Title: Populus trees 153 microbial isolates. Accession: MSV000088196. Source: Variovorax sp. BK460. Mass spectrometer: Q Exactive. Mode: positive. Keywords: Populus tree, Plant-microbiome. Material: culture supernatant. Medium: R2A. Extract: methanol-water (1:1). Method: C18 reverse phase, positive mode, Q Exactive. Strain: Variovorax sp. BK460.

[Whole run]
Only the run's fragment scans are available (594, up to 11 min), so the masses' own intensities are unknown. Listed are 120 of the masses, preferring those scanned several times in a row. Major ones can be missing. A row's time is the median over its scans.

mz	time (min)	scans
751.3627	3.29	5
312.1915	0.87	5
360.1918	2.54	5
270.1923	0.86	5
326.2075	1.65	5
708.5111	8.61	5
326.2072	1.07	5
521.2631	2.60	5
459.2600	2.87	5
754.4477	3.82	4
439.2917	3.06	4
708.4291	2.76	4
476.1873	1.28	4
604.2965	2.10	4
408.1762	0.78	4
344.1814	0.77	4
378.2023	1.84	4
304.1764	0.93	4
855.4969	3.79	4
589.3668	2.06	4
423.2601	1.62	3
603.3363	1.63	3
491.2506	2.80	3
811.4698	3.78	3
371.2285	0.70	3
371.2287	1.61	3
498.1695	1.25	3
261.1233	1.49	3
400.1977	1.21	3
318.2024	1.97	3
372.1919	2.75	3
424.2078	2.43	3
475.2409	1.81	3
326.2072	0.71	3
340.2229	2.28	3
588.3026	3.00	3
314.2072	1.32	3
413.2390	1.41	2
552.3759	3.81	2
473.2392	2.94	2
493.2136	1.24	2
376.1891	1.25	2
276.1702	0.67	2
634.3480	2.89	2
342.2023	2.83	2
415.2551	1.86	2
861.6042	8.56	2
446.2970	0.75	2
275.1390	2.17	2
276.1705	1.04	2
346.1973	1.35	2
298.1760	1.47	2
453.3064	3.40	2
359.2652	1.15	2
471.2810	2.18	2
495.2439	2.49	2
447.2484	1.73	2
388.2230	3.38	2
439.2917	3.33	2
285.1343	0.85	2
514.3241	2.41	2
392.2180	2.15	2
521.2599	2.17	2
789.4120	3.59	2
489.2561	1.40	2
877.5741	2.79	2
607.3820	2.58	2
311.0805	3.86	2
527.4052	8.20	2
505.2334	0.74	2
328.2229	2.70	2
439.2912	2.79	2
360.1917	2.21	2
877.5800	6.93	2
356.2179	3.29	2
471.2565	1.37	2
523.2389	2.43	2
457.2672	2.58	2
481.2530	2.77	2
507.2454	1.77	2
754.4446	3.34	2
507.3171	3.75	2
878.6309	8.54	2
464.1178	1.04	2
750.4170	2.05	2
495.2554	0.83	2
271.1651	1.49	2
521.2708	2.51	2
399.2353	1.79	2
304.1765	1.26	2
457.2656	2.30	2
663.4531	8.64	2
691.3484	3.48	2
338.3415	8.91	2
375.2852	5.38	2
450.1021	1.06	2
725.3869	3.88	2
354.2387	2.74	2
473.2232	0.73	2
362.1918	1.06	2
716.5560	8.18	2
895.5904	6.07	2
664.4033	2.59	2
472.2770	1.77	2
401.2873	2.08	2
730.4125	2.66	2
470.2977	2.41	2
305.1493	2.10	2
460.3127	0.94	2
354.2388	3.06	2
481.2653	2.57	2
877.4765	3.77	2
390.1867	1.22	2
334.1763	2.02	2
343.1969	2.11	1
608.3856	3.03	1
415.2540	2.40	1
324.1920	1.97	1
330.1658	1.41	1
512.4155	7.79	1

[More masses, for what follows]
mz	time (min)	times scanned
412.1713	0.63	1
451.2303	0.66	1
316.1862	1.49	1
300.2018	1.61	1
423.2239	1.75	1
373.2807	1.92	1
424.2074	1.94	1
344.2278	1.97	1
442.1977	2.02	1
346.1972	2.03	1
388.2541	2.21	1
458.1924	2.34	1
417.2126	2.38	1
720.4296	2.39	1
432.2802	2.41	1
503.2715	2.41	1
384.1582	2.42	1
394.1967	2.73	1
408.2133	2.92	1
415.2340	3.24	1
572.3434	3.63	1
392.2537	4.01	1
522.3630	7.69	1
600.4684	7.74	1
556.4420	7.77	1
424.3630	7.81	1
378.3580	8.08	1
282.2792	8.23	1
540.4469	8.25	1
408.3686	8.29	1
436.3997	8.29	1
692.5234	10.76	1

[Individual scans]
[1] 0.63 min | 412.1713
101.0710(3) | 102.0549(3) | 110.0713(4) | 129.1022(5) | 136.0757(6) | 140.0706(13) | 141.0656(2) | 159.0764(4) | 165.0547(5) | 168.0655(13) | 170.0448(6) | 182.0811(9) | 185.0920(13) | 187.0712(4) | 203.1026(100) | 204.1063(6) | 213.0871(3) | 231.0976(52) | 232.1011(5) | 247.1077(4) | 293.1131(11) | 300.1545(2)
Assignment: [M+H]+ of C18H25N3O8; a weak lead is Thr-Glu-Tyr, CC(O)C(N)C(=O)NC(CCC(=O)O)C(=O)NC(Cc1ccc(O)cc1)C(=O)O or something close to it.
Ranked candidates for C18H25N3O8 [M+H]+:
  Thr-Glu-Tyr, CC(O)C(N)C(=O)NC(CCC(=O)O)C(=O)NC(Cc1ccc(O)cc1)C(=O)O: 0.25
  something else: 0.75
Annotated peaks:
  136.0757: C8H10NO+
  140.0706: C7H10NO2+
  165.0547: C9H9O3+
  168.0655: C8H10NO3+
  170.0448: C7H8NO4+
  182.0811: C9H12NO3+
  185.0920: C8H13N2O3+
  203.1026: C8H15N2O4+
  231.0976: C9H15N2O5+
  247.1077: C13H15N2O3+
  293.1131: C14H17N2O5+

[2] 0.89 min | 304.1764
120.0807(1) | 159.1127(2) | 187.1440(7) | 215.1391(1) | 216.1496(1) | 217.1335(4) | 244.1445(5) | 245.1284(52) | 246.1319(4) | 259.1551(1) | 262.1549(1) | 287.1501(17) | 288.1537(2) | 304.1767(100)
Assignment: [M+H]+ of C15H21N5O2; a weak lead is N=C(N)NCCCC1NC(=O)C(Cc2ccccc2)NC1=O or something close to it.
Annotated peaks:
  187.1440: C9H19N2O2+
  217.1335: C13H17N2O+ (loss of C2H5N3O)
  244.1445: C14H18N3O+ (loss of CH4N2O)
  245.1284: C14H17N2O2+ (loss of CH5N3)
  287.1501: C15H19N4O2+ (loss of NH3)
  304.1767: C15H22N5O2+ precursor

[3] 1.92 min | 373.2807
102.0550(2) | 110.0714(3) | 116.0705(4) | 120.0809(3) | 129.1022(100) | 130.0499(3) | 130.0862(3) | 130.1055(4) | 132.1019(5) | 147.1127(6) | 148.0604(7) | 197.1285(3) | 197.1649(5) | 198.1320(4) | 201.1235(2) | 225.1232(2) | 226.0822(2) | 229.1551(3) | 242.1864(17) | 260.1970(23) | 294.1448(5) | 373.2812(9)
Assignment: [M+H]+ of C18H36N4O4; a weak lead is Lys-Ile-Leu, CCC(C)C(NC(=O)C(N)CCCCN)C(=O)NC(CC(C)C)C(=O)O or something close to it.
Annotated peaks:
  132.1019: C6H14NO2+
  147.1127: C6H15N2O2+
  148.0604: C5H10NO4+
  197.1649: C11H21N2O+
  242.1864: C12H24N3O2+
  260.1970: C12H26N3O3+
  373.2812: C18H37N4O4+ precursor

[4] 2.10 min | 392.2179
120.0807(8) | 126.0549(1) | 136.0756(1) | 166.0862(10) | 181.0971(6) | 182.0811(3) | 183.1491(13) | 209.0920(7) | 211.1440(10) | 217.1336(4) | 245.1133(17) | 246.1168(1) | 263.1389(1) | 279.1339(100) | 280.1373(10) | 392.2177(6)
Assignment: [M+H]+ of C20H29N3O5; a weak lead is Ile-Pro-Tyr, CCC(C)C(N)C(=O)N1CCCC1C(=O)NC(Cc1ccc(O)cc1)C(=O)O or something close to it.
Ranked candidates for C20H29N3O5 [M+H]+:
  Ile-Pro-Tyr, CCC(C)C(N)C(=O)N1CCCC1C(=O)NC(Cc1ccc(O)cc1)C(=O)O: 0.16
  Leu-Pro-Tyr, CC(C)CC(N)C(=O)N1CCCC1C(=O)NC(Cc1ccc(O)cc1)C(=O)O: 0.11
  something else: 0.73
Annotated peaks:
  120.0807: C8H10N+
  166.0862: C9H12NO2+
  181.0971: C9H13N2O2+
  183.1491: C10H19N2O+
  209.0920: C10H13N2O3+
  211.1440: C11H19N2O2+
  245.1133: C10H17N2O5+
  279.1339: C14H19N2O4+
  392.2177: C20H30N3O5+ precursor

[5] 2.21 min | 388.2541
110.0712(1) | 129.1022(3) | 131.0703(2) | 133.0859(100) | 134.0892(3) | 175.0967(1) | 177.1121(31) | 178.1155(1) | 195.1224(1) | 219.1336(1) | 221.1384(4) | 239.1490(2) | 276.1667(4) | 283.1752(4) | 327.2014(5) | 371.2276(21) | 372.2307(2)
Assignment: [M+NH4]+ of C16H34O9: Octaethylene glycol, OCCOCCOCCOCCOCCOCCOCCOCCO.
Ranked candidates for C16H34O9 [M+NH4]+:
  Octaethylene glycol, OCCOCCOCCOCCOCCOCCOCCOCCO: 0.92
  something else: 0.08
Annotated peaks:
  133.0859: C6H13O3+
  177.1121: C8H17O4+
  283.1752: C12H27O7+
  327.2014: C14H31O8+ (loss of C2H7NO)
  371.2276: C16H35O9+ (loss of NH3)

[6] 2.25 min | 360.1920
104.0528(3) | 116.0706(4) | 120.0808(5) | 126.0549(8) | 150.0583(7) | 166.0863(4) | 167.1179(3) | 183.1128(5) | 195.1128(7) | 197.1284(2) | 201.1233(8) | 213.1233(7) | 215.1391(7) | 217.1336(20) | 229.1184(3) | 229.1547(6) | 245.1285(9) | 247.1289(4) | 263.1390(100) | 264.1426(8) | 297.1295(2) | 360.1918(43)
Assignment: [M+H]+ of C19H25N3O4; a weak lead is Pro-Pro-Phe, O=C(O)C(Cc1ccccc1)NC(=O)C1CCCN1C(=O)C1CCCN1 or something close to it.
Annotated peaks:
  120.0808: C8H10N+
  126.0549: C6H8NO2+
  183.1128: C9H15N2O2+
  195.1128: C10H15N2O2+
  201.1233: C9H17N2O3+
  213.1233: C10H17N2O3+
  215.1391: C10H19N2O3+
  217.1336: C13H17N2O+
  229.1547: C11H21N2O3+
  245.1285: C14H17N2O2+
  263.1390: C14H19N2O3+ (loss of C5H7NO)
  360.1918: C19H26N3O4+ precursor

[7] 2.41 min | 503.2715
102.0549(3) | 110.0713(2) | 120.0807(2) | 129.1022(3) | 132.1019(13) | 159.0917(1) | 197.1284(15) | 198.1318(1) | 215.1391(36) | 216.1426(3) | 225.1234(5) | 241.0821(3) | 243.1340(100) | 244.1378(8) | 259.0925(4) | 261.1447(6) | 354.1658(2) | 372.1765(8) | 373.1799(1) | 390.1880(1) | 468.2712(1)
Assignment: [M+H]+ of C22H38N4O9; a weak lead is CC(C)CC(N)C(=O)NC(CCC(=O)O)C(=O)NC(CCC(=O)O)C(=O)NC(CC(C)C)C(=O)O or something close to it.
Ranked candidates for C22H38N4O9 [M+H]+:
  CC(C)CC(N)C(=O)NC(CCC(=O)O)C(=O)NC(CCC(=O)O)C(=O)NC(CC(C)C)C(=O)O: 0.16
  something else: 0.84
Annotated peaks:
  132.1019: C6H14NO2+
  197.1284: C10H17N2O2+
  215.1391: C10H19N2O3+
  225.1234: C11H17N2O3+
  243.1340: C11H19N2O4+
  259.0925: C10H15N2O6+
  261.1447: C11H21N2O5+
  372.1765: C16H26N3O7+

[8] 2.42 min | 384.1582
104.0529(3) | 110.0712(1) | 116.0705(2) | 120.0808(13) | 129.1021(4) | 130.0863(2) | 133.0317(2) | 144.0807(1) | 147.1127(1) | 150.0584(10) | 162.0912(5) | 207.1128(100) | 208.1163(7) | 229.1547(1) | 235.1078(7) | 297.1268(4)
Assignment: [M+H]+ of C17H25N3O5S; probably Ser-Phe-Met, CSCCC(NC(=O)C(Cc1ccccc1)NC(=O)C(N)CO)C(=O)O or a near isomer.
Annotated peaks:
  120.0808: C8H10N+
  150.0584: C5H12NO2S+
  162.0912: C10H12NO+
  207.1128: C11H15N2O2+
  235.1078: C12H15N2O3+

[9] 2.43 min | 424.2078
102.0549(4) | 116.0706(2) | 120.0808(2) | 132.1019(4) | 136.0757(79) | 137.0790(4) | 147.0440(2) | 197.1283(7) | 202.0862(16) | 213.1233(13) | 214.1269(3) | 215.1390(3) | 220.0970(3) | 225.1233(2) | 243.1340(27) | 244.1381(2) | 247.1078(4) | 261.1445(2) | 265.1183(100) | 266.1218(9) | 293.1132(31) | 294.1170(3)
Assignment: [M+H]+ of C20H29N3O7; a weak lead is Tyr-Leu-Glu, CC(C)CC(NC(=O)C(N)Cc1ccc(O)cc1)C(=O)NC(CCC(=O)O)C(=O)O or something close to it.
Annotated peaks:
  102.0549: C4H8NO2+
  132.1019: C6H14NO2+
  136.0757: C8H10NO+
  197.1283: C10H17N2O2+
  202.0862: C12H12NO2+
  213.1233: C10H17N2O3+
  243.1340: C11H19N2O4+
  247.1078: C13H15N2O3+
  265.1183: C13H17N2O4+
  293.1132: C14H17N2O5+

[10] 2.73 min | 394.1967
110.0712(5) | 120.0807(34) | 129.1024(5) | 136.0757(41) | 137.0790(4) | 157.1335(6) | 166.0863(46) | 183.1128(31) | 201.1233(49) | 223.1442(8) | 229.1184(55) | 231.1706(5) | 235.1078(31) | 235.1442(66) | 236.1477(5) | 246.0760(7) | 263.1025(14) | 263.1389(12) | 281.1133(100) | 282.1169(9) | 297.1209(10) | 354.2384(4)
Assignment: [M+H]+ of C19H27N3O6; a weak lead is Leu-Asp-Phe, CC(C)CC(N)C(=O)NC(CC(=O)O)C(=O)NC(Cc1ccccc1)C(=O)O or something close to it.
Annotated peaks:
  110.0712: C5H8N3+
  120.0807: C8H10N+
  136.0757: C8H10NO+
  157.1335: C8H17N2O+
  166.0863: C9H12NO2+
  183.1128: C9H15N2O2+
  201.1233: C9H17N2O3+
  223.1442: C12H19N2O2+
  229.1184: C10H17N2O4+
  231.1706: C11H23N2O3+
  235.1078: C12H15N2O3+
  235.1442: C13H19N2O2+
  246.0760: C13H12NO4+
  263.1025: C13H15N2O4+
  263.1389: C14H19N2O3+
  281.1133: C13H17N2O5+

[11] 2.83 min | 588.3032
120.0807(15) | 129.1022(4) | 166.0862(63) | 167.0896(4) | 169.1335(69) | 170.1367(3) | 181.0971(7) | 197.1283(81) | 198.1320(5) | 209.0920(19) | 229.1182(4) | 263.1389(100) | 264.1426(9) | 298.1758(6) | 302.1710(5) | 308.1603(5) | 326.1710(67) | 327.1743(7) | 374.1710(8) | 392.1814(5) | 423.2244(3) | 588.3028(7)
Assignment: [M+H]+ of C29H41N5O8; probably CC(C)C(NC(=O)C1CCCN1)C(=O)NC(CCC(=O)O)C(=O)N1CCCC1C(=O)NC(Cc1ccccc1)C(=O)O or a near isomer. Class: Polypeptides.
Annotated peaks:
  120.0807: C8H10N+
  166.0862: C9H12NO2+
  169.1335: C9H17N2O+
  181.0971: C9H13N2O2+
  197.1283: C10H17N2O2+
  209.0920: C10H13N2O3+
  229.1182: C10H17N2O4+
  263.1389: C14H19N2O3+
  298.1758: C14H24N3O4+
  302.1710: C13H24N3O5+
  308.1603: C15H22N3O4+
  326.1710: C15H24N3O5+
  374.1710: C19H24N3O5+
  392.1814: C19H26N3O6+
  588.3028: C29H42N5O8+ precursor

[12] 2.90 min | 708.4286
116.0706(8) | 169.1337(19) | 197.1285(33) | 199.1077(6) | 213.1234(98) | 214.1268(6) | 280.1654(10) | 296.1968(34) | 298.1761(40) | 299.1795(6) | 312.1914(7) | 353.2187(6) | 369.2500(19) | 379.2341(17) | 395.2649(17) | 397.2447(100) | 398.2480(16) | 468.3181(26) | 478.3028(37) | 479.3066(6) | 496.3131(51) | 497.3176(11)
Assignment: [M+H]+ of C34H57N7O9; probably CC(C)C(NC(=O)C(NC(=O)C1CCCN1C(=O)C(N)C(C)O)C(C)C)C(=O)NC(C(=O)N1CCCC1C(=O)N1CCCC1C(=O)O)C(C)C or a near isomer.
Annotated peaks:
  116.0706: C5H10NO2+
  169.1337: C9H17N2O+
  197.1285: C10H17N2O2+
  199.1077: C9H15N2O3+
  213.1234: C10H17N2O3+
  280.1654: C14H22N3O3+
  296.1968: C15H26N3O3+
  298.1761: C14H24N3O4+
  312.1914: C15H26N3O4+
  496.3131: C24H42N5O6+

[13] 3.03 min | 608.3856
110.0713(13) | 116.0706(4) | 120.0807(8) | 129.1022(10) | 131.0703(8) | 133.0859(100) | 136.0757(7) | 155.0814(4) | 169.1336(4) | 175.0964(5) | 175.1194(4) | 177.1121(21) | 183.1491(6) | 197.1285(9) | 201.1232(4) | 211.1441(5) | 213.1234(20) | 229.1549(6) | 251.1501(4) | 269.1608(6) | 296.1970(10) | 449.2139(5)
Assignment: Likely HO-PEG13-OH, OCCOCCOCCOCCOCCOCCOCCOCCOCCOCCOCCOCCOCCO (C26H54O14, [M+NH4]+).
Ranked candidates for C26H54O14 [M+NH4]+:
  HO-PEG13-OH, OCCOCCOCCOCCOCCOCCOCCOCCOCCOCCOCCOCCOCCO: 0.85
  something else: 0.15
Annotated peaks:
  131.0703: C6H11O3+
  133.0859: C6H13O3+
  175.0964: C8H15O4+
  177.1121: C8H17O4+
  251.1501: C11H23O6+
  269.1608: C11H25O7+

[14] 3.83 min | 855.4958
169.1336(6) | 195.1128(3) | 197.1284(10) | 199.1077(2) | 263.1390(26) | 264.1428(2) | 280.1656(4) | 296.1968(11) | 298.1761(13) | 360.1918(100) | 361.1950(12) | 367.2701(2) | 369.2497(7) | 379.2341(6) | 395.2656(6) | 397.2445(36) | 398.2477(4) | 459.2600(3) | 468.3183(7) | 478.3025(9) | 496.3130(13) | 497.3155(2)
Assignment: [M+H]+ of C43H66N8O10; a weak lead is CC(C)C(NC(=O)C(NC(=O)C1CCCN1C(=O)C(N)C(C)O)C(C)C)C(=O)NC(C(=O)N1CCCC1C(=O)N1CCCC1C(=O)NC(Cc1ccccc1)C(=O)O)C(C)C or something close to it. Class: Polypeptides.
Annotated peaks:
  169.1336: C9H17N2O+
  197.1284: C10H17N2O2+
  263.1390: C14H19N2O3+
  280.1656: C14H22N3O3+
  296.1968: C15H26N3O3+
  298.1761: C14H24N3O4+
  360.1918: C19H26N3O4+

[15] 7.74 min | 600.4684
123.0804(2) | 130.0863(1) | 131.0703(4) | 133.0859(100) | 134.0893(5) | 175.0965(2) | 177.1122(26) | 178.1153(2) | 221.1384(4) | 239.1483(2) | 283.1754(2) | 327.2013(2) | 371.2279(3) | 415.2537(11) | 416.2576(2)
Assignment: [M+NH4]+ of C30H62O10; probably Polidocanol, CCCCCCCCCCCCOCCOCCOCCOCCOCCOCCOCCOCCOCCO or a near isomer. Class: Organooxygen compounds.
Annotated peaks:
  133.0859: C6H13O3+
  177.1122: C8H17O4+
  415.2537: C18H39O10+

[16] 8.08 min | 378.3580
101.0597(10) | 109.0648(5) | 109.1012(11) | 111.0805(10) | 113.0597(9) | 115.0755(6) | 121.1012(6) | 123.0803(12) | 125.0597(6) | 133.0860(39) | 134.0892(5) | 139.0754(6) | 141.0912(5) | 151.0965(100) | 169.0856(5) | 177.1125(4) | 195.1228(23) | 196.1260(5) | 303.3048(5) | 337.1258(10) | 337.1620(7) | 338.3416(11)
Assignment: [M+NH4]+ of C21H44O4; a weak lead is 2-[2-(2-pentadecoxyethoxy)ethoxy]ethanol, CCCCCCCCCCCCCCCOCCOCCOCCO or something close to it.
Annotated peaks:
  101.0597: C5H9O2+
  109.0648: C7H9O+
  109.1012: C8H13+
  111.0805: C7H11O+
  113.0597: C6H9O2+
  115.0755: C6H11O2+
  121.1012: C9H13+
  123.0803: C8H11O+
  141.0912: C8H13O2+
  151.0965: C6H15O4+

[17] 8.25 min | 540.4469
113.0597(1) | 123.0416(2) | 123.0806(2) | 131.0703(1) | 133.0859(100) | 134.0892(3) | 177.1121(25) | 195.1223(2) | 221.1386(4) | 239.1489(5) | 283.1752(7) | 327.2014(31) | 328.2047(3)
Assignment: [M+NH4]+ of C28H58O8; a weak lead is CCCCCCCCCCCCCCOCCOCCOCCOCCOCCOCCOCCO or something close to it.
Annotated peaks:
  239.1489: C10H23O6+
  283.1752: C12H27O7+
  327.2014: C14H31O8+

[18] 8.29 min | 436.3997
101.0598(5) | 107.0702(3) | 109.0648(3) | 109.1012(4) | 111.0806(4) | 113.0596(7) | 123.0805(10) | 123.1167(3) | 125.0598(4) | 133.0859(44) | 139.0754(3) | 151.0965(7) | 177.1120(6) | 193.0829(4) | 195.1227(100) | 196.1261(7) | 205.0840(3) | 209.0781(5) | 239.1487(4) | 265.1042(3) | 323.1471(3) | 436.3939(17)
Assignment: [M+NH4]+ of C24H50O5; a weak lead is 2-[2-[2-(2-hexadecoxyethoxy)ethoxy]ethoxy]ethanol, CCCCCCCCCCCCCCCCOCCOCCOCCOCCO or something close to it. Class: Organooxygen compounds.
Annotated peaks:
  101.0598: C5H9O2+
  113.0596: C6H9O2+
  123.0805: C8H11O+
  125.0598: C7H9O2+
  151.0965: C6H15O4+
  195.1227: C8H19O5+

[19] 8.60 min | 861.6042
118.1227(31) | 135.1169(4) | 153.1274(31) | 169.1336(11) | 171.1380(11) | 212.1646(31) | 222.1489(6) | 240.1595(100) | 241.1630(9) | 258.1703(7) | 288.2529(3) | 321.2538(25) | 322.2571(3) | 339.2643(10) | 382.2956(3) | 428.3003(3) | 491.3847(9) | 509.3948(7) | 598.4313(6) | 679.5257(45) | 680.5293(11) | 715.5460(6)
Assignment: [M+H]+ of C45H84N2O13; a weak lead is CCCCCCCC(CC(=O)NC(CO)C(=O)NC(CO)CC(C)C)OC(=O)CC(CCCCCCC)OC(=O)CC(CCCCCCC)OC1OC(C)C(O)C(O)C1O or something close to it.
Ranked candidates for C45H84N2O13 [M+H]+:
  CCCCCCCC(CC(=O)NC(CO)C(=O)NC(CO)CC(C)C)OC(=O)CC(CCCCCCC)OC(=O)CC(CCCCCCC)OC1OC(C)C(O)C(O)C1O: 0.11
  something else: 0.89
Annotated peaks:
  118.1227: C6H16NO+
  153.1274: C10H17O+
  169.1336: C9H17N2O+
  171.1380: C10H19O2+
  212.1646: C12H22NO2+
  222.1489: C13H20NO2+
  240.1595: C13H22NO3+
  258.1703: C13H24NO4+
  321.2538: C19H33N2O2+
  339.2643: C19H35N2O3+
  491.3847: C29H51N2O4+
  509.3948: C29H53N2O5+
  598.4313: C33H60NO8+
  679.5257: C39H71N2O7+
  715.5460: C39H75N2O9+

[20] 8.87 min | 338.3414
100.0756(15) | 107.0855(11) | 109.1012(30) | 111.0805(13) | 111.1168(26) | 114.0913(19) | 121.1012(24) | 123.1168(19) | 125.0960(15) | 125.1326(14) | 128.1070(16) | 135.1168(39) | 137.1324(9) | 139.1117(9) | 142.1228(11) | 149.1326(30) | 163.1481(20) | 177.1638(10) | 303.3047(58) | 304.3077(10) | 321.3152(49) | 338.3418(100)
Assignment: [M+H]+ of FA 22:1 amide, C22H43NO; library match, given at the level the spectrum supports.
Annotated peaks:
  109.1012: C8H13+
  111.1168: C8H15+
  114.0913: C6H12NO+
  121.1012: C9H13+
  123.1168: C9H15+
  125.1326: C9H17+
  128.1070: C7H14NO+
  135.1168: C10H15+
  137.1324: C10H17+
  139.1117: C9H15O+
  142.1228: C8H16NO+
  149.1326: C11H17+
  163.1481: C12H19+
  177.1638: C13H21+
  303.3047: C22H39+ (loss of H2O + NH3)
  321.3152: C22H41O+ (loss of NH3)
  338.3418: C22H44NO+ precursor

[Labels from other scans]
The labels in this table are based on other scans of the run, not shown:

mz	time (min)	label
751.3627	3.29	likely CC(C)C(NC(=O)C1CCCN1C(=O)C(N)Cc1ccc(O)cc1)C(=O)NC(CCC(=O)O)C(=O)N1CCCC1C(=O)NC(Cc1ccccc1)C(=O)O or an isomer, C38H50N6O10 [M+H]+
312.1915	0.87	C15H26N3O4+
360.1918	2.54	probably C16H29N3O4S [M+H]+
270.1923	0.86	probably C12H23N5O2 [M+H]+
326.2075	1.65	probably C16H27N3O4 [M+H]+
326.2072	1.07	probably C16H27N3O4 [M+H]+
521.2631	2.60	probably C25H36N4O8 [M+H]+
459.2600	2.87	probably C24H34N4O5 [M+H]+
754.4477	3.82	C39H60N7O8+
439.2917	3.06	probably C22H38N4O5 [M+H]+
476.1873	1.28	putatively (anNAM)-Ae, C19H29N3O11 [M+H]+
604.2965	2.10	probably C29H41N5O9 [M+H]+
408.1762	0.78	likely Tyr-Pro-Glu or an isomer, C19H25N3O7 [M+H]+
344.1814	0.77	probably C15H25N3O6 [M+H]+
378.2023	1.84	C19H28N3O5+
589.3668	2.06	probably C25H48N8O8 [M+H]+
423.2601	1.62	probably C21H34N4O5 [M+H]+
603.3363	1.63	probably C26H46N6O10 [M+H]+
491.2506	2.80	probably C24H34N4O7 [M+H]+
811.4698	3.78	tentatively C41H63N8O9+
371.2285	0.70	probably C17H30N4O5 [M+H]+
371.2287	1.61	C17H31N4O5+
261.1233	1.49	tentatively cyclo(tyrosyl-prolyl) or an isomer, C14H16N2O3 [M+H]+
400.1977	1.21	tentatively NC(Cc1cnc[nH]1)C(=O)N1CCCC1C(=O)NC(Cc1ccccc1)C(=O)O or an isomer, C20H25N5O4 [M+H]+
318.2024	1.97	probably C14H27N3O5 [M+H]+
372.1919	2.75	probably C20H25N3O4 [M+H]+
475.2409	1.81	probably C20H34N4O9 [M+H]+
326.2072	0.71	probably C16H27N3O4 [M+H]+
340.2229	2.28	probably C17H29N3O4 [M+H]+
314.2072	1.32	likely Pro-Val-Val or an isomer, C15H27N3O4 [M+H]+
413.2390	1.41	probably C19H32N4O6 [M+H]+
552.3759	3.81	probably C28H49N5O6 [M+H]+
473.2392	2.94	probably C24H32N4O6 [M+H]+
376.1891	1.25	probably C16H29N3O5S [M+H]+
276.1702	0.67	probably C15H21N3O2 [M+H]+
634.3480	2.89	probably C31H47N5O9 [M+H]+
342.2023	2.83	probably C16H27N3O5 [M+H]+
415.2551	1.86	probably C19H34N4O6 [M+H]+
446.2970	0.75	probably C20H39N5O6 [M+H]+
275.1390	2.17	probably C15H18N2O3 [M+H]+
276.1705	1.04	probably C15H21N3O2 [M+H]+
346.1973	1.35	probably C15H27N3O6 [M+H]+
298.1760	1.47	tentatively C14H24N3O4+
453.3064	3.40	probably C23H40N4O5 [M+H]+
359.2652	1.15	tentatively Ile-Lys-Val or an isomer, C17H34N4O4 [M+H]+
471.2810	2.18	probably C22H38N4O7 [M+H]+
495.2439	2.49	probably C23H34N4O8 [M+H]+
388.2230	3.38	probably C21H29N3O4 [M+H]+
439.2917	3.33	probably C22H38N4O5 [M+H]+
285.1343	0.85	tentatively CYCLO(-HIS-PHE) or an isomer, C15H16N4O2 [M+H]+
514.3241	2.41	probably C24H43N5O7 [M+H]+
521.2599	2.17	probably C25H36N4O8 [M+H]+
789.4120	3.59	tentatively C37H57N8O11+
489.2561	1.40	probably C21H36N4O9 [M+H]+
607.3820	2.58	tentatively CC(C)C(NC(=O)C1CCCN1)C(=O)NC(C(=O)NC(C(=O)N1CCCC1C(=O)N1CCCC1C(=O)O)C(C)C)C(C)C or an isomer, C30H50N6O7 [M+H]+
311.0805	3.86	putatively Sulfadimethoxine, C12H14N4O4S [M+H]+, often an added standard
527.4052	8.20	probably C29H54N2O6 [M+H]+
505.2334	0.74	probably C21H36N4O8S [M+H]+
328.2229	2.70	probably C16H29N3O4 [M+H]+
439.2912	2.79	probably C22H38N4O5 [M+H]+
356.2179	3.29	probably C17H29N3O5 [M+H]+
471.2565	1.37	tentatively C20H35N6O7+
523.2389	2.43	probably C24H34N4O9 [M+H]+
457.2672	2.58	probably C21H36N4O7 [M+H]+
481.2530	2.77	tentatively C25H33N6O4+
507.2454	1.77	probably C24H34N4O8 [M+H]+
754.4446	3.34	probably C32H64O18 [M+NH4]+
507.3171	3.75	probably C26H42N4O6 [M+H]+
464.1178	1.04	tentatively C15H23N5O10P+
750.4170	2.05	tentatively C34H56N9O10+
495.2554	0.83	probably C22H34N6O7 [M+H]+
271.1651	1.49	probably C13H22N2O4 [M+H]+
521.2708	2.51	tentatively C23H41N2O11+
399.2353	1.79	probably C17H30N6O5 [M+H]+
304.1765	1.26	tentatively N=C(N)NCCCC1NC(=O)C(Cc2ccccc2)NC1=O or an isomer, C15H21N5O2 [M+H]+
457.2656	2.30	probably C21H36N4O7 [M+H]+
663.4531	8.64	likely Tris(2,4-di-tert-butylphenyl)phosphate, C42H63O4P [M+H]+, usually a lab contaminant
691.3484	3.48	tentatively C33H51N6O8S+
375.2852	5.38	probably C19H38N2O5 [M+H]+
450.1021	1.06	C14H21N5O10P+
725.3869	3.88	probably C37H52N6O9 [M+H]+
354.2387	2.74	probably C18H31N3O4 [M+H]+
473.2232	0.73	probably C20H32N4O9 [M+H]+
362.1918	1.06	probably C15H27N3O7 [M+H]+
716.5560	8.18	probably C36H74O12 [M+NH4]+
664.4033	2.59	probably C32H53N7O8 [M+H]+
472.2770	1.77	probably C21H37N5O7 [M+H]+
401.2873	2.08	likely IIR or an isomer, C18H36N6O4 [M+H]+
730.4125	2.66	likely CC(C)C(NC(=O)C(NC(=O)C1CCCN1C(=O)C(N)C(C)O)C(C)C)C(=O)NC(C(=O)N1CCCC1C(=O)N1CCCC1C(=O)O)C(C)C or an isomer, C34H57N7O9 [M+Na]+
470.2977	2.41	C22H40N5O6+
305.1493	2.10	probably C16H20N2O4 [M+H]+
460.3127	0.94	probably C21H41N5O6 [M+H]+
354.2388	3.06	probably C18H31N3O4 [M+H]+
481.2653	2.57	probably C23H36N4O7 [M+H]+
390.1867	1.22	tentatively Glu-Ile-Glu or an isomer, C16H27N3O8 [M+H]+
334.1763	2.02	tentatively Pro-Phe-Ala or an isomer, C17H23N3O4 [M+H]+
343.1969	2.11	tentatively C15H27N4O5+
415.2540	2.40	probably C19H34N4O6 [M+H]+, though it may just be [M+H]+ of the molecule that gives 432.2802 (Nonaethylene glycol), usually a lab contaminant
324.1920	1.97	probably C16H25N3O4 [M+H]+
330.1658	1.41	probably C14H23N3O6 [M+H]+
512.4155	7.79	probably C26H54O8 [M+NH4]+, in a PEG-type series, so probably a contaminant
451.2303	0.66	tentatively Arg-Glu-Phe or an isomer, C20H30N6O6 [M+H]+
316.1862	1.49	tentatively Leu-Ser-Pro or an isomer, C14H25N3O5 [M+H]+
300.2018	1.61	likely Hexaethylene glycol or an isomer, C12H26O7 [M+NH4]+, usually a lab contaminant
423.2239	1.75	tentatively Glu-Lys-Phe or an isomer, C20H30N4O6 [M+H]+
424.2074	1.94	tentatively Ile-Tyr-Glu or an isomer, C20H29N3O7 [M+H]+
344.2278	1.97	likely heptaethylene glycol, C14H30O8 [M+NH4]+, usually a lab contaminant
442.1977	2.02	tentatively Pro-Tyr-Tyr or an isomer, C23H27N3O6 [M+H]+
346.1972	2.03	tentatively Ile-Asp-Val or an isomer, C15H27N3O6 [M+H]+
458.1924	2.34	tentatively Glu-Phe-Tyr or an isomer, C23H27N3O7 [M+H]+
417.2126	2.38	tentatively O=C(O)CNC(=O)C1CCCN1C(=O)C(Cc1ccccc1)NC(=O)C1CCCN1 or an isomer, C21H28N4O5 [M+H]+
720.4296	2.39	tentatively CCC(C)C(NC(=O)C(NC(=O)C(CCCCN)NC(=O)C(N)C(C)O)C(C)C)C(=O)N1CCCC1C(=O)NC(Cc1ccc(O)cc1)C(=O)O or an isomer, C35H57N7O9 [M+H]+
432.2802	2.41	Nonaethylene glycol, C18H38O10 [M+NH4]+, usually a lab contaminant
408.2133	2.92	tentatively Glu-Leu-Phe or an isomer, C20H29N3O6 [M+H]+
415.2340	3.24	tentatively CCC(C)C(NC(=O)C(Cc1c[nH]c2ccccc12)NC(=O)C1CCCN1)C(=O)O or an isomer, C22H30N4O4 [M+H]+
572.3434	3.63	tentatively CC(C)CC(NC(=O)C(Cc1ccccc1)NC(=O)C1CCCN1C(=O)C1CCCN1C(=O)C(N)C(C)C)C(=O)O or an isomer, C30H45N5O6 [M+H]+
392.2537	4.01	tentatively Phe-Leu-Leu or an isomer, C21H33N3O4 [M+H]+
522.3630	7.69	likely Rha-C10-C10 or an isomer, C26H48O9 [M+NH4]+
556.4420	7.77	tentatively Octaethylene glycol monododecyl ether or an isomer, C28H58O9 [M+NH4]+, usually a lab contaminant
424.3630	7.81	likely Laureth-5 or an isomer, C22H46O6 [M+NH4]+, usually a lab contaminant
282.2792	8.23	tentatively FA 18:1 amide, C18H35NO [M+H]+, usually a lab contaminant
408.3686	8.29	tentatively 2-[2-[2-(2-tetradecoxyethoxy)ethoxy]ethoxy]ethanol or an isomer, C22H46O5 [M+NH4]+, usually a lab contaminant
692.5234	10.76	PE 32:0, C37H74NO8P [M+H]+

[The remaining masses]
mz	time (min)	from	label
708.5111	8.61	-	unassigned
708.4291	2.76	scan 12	likely CC(C)C(NC(=O)C(NC(=O)C1CCCN1C(=O)C(N)C(C)O)C(C)C)C(=O)NC(C(=O)N1CCCC1C(=O)N1CCCC1C(=O)O)C(C)C or an isomer, C34H57N7O9 [M+H]+
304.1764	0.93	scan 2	tentatively N=C(N)NCCCC1NC(=O)C(Cc2ccccc2)NC1=O or an isomer, C15H21N5O2 [M+H]+
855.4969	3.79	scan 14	tentatively CC(C)C(NC(=O)C(NC(=O)C1CCCN1C(=O)C(N)C(C)O)C(C)C)C(=O)NC(C(=O)N1CCCC1C(=O)N1CCCC1C(=O)NC(Cc1ccccc1)C(=O)O)C(C)C or an isomer, C43H66N8O10 [M+H]+
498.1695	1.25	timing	probably [M+Na]+ of the molecule that gives 476.1873 (putatively (anNAM)-Ae)
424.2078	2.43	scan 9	tentatively Tyr-Leu-Glu or an isomer, C20H29N3O7 [M+H]+
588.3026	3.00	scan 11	likely CC(C)C(NC(=O)C1CCCN1)C(=O)NC(CCC(=O)O)C(=O)N1CCCC1C(=O)NC(Cc1ccccc1)C(=O)O or an isomer, C29H41N5O8 [M+H]+
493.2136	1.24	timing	probably [M+NH4]+ of the molecule that gives 476.1873 (putatively (anNAM)-Ae)
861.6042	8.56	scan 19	tentatively CCCCCCCC(CC(=O)NC(CO)C(=O)NC(CO)CC(C)C)OC(=O)CC(CCCCCCC)OC(=O)CC(CCCCCCC)OC1OC(C)C(O)C(O)C1O or an isomer, C45H84N2O13 [M+H]+
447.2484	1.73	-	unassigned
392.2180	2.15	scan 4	tentatively Ile-Pro-Tyr or an isomer, C20H29N3O5 [M+H]+
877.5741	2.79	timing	probably [2M+H]+ of the molecule that gives 439.2912 (C22H38N4O5)
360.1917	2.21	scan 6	tentatively Pro-Pro-Phe or an isomer, C19H25N3O4 [M+H]+
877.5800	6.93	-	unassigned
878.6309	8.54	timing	probably [M+NH4]+ of the molecule that gives 861.6042 (C45H84N2O13)
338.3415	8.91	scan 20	putatively FA 22:1 amide, C22H43NO [M+H]+, usually a lab contaminant
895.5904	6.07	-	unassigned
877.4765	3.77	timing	probably [M+Na]+ of the molecule that gives 855.4969 (C43H66N8O10)
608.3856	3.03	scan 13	likely HO-PEG13-OH, C26H54O14 [M+NH4]+, usually a lab contaminant
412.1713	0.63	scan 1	tentatively Thr-Glu-Tyr or an isomer, C18H25N3O8 [M+H]+
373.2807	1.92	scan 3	tentatively Lys-Ile-Leu or an isomer, C18H36N4O4 [M+H]+
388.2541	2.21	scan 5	Octaethylene glycol, C16H34O9 [M+NH4]+, usually a lab contaminant
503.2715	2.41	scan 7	tentatively CC(C)CC(N)C(=O)NC(CCC(=O)O)C(=O)NC(CCC(=O)O)C(=O)NC(CC(C)C)C(=O)O or an isomer, C22H38N4O9 [M+H]+
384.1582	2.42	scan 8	likely Ser-Phe-Met or an isomer, C17H25N3O5S [M+H]+
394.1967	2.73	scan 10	tentatively Leu-Asp-Phe or an isomer, C19H27N3O6 [M+H]+
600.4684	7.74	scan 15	likely Polidocanol or an isomer, C30H62O10 [M+NH4]+, usually a lab contaminant
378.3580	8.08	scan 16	tentatively 2-[2-(2-pentadecoxyethoxy)ethoxy]ethanol or an isomer, C21H44O4 [M+NH4]+, usually a lab contaminant
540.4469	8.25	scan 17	tentatively CCCCCCCCCCCCCCOCCOCCOCCOCCOCCOCCOCCO or an isomer, C28H58O8 [M+NH4]+, usually a lab contaminant
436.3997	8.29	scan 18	tentatively 2-[2-[2-(2-hexadecoxyethoxy)ethoxy]ethoxy]ethanol or an isomer, C24H50O5 [M+NH4]+, usually a lab contaminant

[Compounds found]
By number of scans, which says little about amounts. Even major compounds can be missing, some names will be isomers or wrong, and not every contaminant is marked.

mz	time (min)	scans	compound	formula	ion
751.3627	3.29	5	likely CC(C)C(NC(=O)C1CCCN1C(=O)C(N)Cc1ccc(O)cc1)C(=O)NC(CCC(=O)O)C(=O)N1CCCC1C(=O)NC(Cc1ccccc1)C(=O)O or an isomer	C38H50N6O10	[M+H]+
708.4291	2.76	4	likely CC(C)C(NC(=O)C(NC(=O)C1CCCN1C(=O)C(N)C(C)O)C(C)C)C(=O)NC(C(=O)N1CCCC1C(=O)N1CCCC1C(=O)O)C(C)C or an isomer	C34H57N7O9	[M+H]+
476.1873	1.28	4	putatively (anNAM)-Ae	C19H29N3O11	[M+H]+
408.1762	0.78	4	likely Tyr-Pro-Glu or an isomer	C19H25N3O7	[M+H]+
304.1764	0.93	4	tentatively N=C(N)NCCCC1NC(=O)C(Cc2ccccc2)NC1=O or an isomer	C15H21N5O2	[M+H]+
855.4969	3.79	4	tentatively CC(C)C(NC(=O)C(NC(=O)C1CCCN1C(=O)C(N)C(C)O)C(C)C)C(=O)NC(C(=O)N1CCCC1C(=O)N1CCCC1C(=O)NC(Cc1ccccc1)C(=O)O)C(C)C or an isomer	C43H66N8O10	[M+H]+
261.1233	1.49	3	tentatively cyclo(tyrosyl-prolyl) or an isomer	C14H16N2O3	[M+H]+
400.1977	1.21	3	tentatively NC(Cc1cnc[nH]1)C(=O)N1CCCC1C(=O)NC(Cc1ccccc1)C(=O)O or an isomer	C20H25N5O4	[M+H]+
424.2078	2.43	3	tentatively Tyr-Leu-Glu or an isomer	C20H29N3O7	[M+H]+
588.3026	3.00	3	likely CC(C)C(NC(=O)C1CCCN1)C(=O)NC(CCC(=O)O)C(=O)N1CCCC1C(=O)NC(Cc1ccccc1)C(=O)O or an isomer	C29H41N5O8	[M+H]+
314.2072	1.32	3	likely Pro-Val-Val or an isomer	C15H27N3O4	[M+H]+
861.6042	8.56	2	tentatively CCCCCCCC(CC(=O)NC(CO)C(=O)NC(CO)CC(C)C)OC(=O)CC(CCCCCCC)OC(=O)CC(CCCCCCC)OC1OC(C)C(O)C(O)C1O or an isomer	C45H84N2O13	[M+H]+
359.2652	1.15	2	tentatively Ile-Lys-Val or an isomer	C17H34N4O4	[M+H]+
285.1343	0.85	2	tentatively CYCLO(-HIS-PHE) or an isomer	C15H16N4O2	[M+H]+
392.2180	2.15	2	tentatively Ile-Pro-Tyr or an isomer	C20H29N3O5	[M+H]+
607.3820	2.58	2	tentatively CC(C)C(NC(=O)C1CCCN1)C(=O)NC(C(=O)NC(C(=O)N1CCCC1C(=O)N1CCCC1C(=O)O)C(C)C)C(C)C or an isomer	C30H50N6O7	[M+H]+
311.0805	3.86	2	putatively Sulfadimethoxine, often an added standard	C12H14N4O4S	[M+H]+
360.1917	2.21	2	tentatively Pro-Pro-Phe or an isomer	C19H25N3O4	[M+H]+
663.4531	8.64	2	likely Tris(2,4-di-tert-butylphenyl)phosphate, usually a lab contaminant	C42H63O4P	[M+H]+
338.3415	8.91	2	putatively FA 22:1 amide, usually a lab contaminant	C22H43NO	[M+H]+
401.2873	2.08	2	likely IIR or an isomer	C18H36N6O4	[M+H]+
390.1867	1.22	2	tentatively Glu-Ile-Glu or an isomer	C16H27N3O8	[M+H]+
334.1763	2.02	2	tentatively Pro-Phe-Ala or an isomer	C17H23N3O4	[M+H]+
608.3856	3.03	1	likely HO-PEG13-OH, usually a lab contaminant	C26H54O14	[M+NH4]+
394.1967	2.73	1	tentatively Leu-Asp-Phe or an isomer	C19H27N3O6	[M+H]+
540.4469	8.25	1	tentatively CCCCCCCCCCCCCCOCCOCCOCCOCCOCCOCCOCCO or an isomer, usually a lab contaminant	C28H58O8	[M+NH4]+
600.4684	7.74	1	likely Polidocanol or an isomer, usually a lab contaminant	C30H62O10	[M+NH4]+
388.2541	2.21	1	Octaethylene glycol, usually a lab contaminant	C16H34O9	[M+NH4]+
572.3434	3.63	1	tentatively CC(C)CC(NC(=O)C(Cc1ccccc1)NC(=O)C1CCCN1C(=O)C1CCCN1C(=O)C(N)C(C)C)C(=O)O or an isomer	C30H45N5O6	[M+H]+
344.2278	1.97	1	likely heptaethylene glycol, usually a lab contaminant	C14H30O8	[M+NH4]+
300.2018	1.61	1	likely Hexaethylene glycol or an isomer, usually a lab contaminant	C12H26O7	[M+NH4]+
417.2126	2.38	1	tentatively O=C(O)CNC(=O)C1CCCN1C(=O)C(Cc1ccccc1)NC(=O)C1CCCN1 or an isomer	C21H28N4O5	[M+H]+
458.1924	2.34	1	tentatively Glu-Phe-Tyr or an isomer	C23H27N3O7	[M+H]+
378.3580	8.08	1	tentatively 2-[2-(2-pentadecoxyethoxy)ethoxy]ethanol or an isomer, usually a lab contaminant	C21H44O4	[M+NH4]+
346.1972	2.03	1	tentatively Ile-Asp-Val or an isomer	C15H27N3O6	[M+H]+
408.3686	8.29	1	tentatively 2-[2-[2-(2-tetradecoxyethoxy)ethoxy]ethoxy]ethanol or an isomer, usually a lab contaminant	C22H46O5	[M+NH4]+
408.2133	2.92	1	tentatively Glu-Leu-Phe or an isomer	C20H29N3O6	[M+H]+
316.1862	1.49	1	tentatively Leu-Ser-Pro or an isomer	C14H25N3O5	[M+H]+
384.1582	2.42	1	likely Ser-Phe-Met or an isomer	C17H25N3O5S	[M+H]+
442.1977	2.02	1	tentatively Pro-Tyr-Tyr or an isomer	C23H27N3O6	[M+H]+
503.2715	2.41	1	tentatively CC(C)CC(N)C(=O)NC(CCC(=O)O)C(=O)NC(CCC(=O)O)C(=O)NC(CC(C)C)C(=O)O or an isomer	C22H38N4O9	[M+H]+
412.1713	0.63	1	tentatively Thr-Glu-Tyr or an isomer	C18H25N3O8	[M+H]+
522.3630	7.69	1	likely Rha-C10-C10 or an isomer	C26H48O9	[M+NH4]+
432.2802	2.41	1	Nonaethylene glycol, usually a lab contaminant	C18H38O10	[M+NH4]+
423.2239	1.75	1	tentatively Glu-Lys-Phe or an isomer	C20H30N4O6	[M+H]+
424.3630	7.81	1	likely Laureth-5 or an isomer, usually a lab contaminant	C22H46O6	[M+NH4]+
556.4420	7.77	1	tentatively Octaethylene glycol monododecyl ether or an isomer, usually a lab contaminant	C28H58O9	[M+NH4]+
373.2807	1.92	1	tentatively Lys-Ile-Leu or an isomer	C18H36N4O4	[M+H]+
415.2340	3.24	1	tentatively CCC(C)C(NC(=O)C(Cc1c[nH]c2ccccc12)NC(=O)C1CCCN1)C(=O)O or an isomer	C22H30N4O4	[M+H]+
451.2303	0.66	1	tentatively Arg-Glu-Phe or an isomer	C20H30N6O6	[M+H]+
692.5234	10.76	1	PE 32:0	C37H74NO8P	[M+H]+
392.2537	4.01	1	tentatively Phe-Leu-Leu or an isomer	C21H33N3O4	[M+H]+
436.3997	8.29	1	tentatively 2-[2-[2-(2-hexadecoxyethoxy)ethoxy]ethoxy]ethanol or an isomer, usually a lab contaminant	C24H50O5	[M+NH4]+
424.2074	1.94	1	tentatively Ile-Tyr-Glu or an isomer	C20H29N3O7	[M+H]+
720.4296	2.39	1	tentatively CCC(C)C(NC(=O)C(NC(=O)C(CCCCN)NC(=O)C(N)C(C)O)C(C)C)C(=O)N1CCCC1C(=O)NC(Cc1ccc(O)cc1)C(=O)O or an isomer	C35H57N7O9	[M+H]+
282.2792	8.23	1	tentatively FA 18:1 amide, usually a lab contaminant	C18H35NO	[M+H]+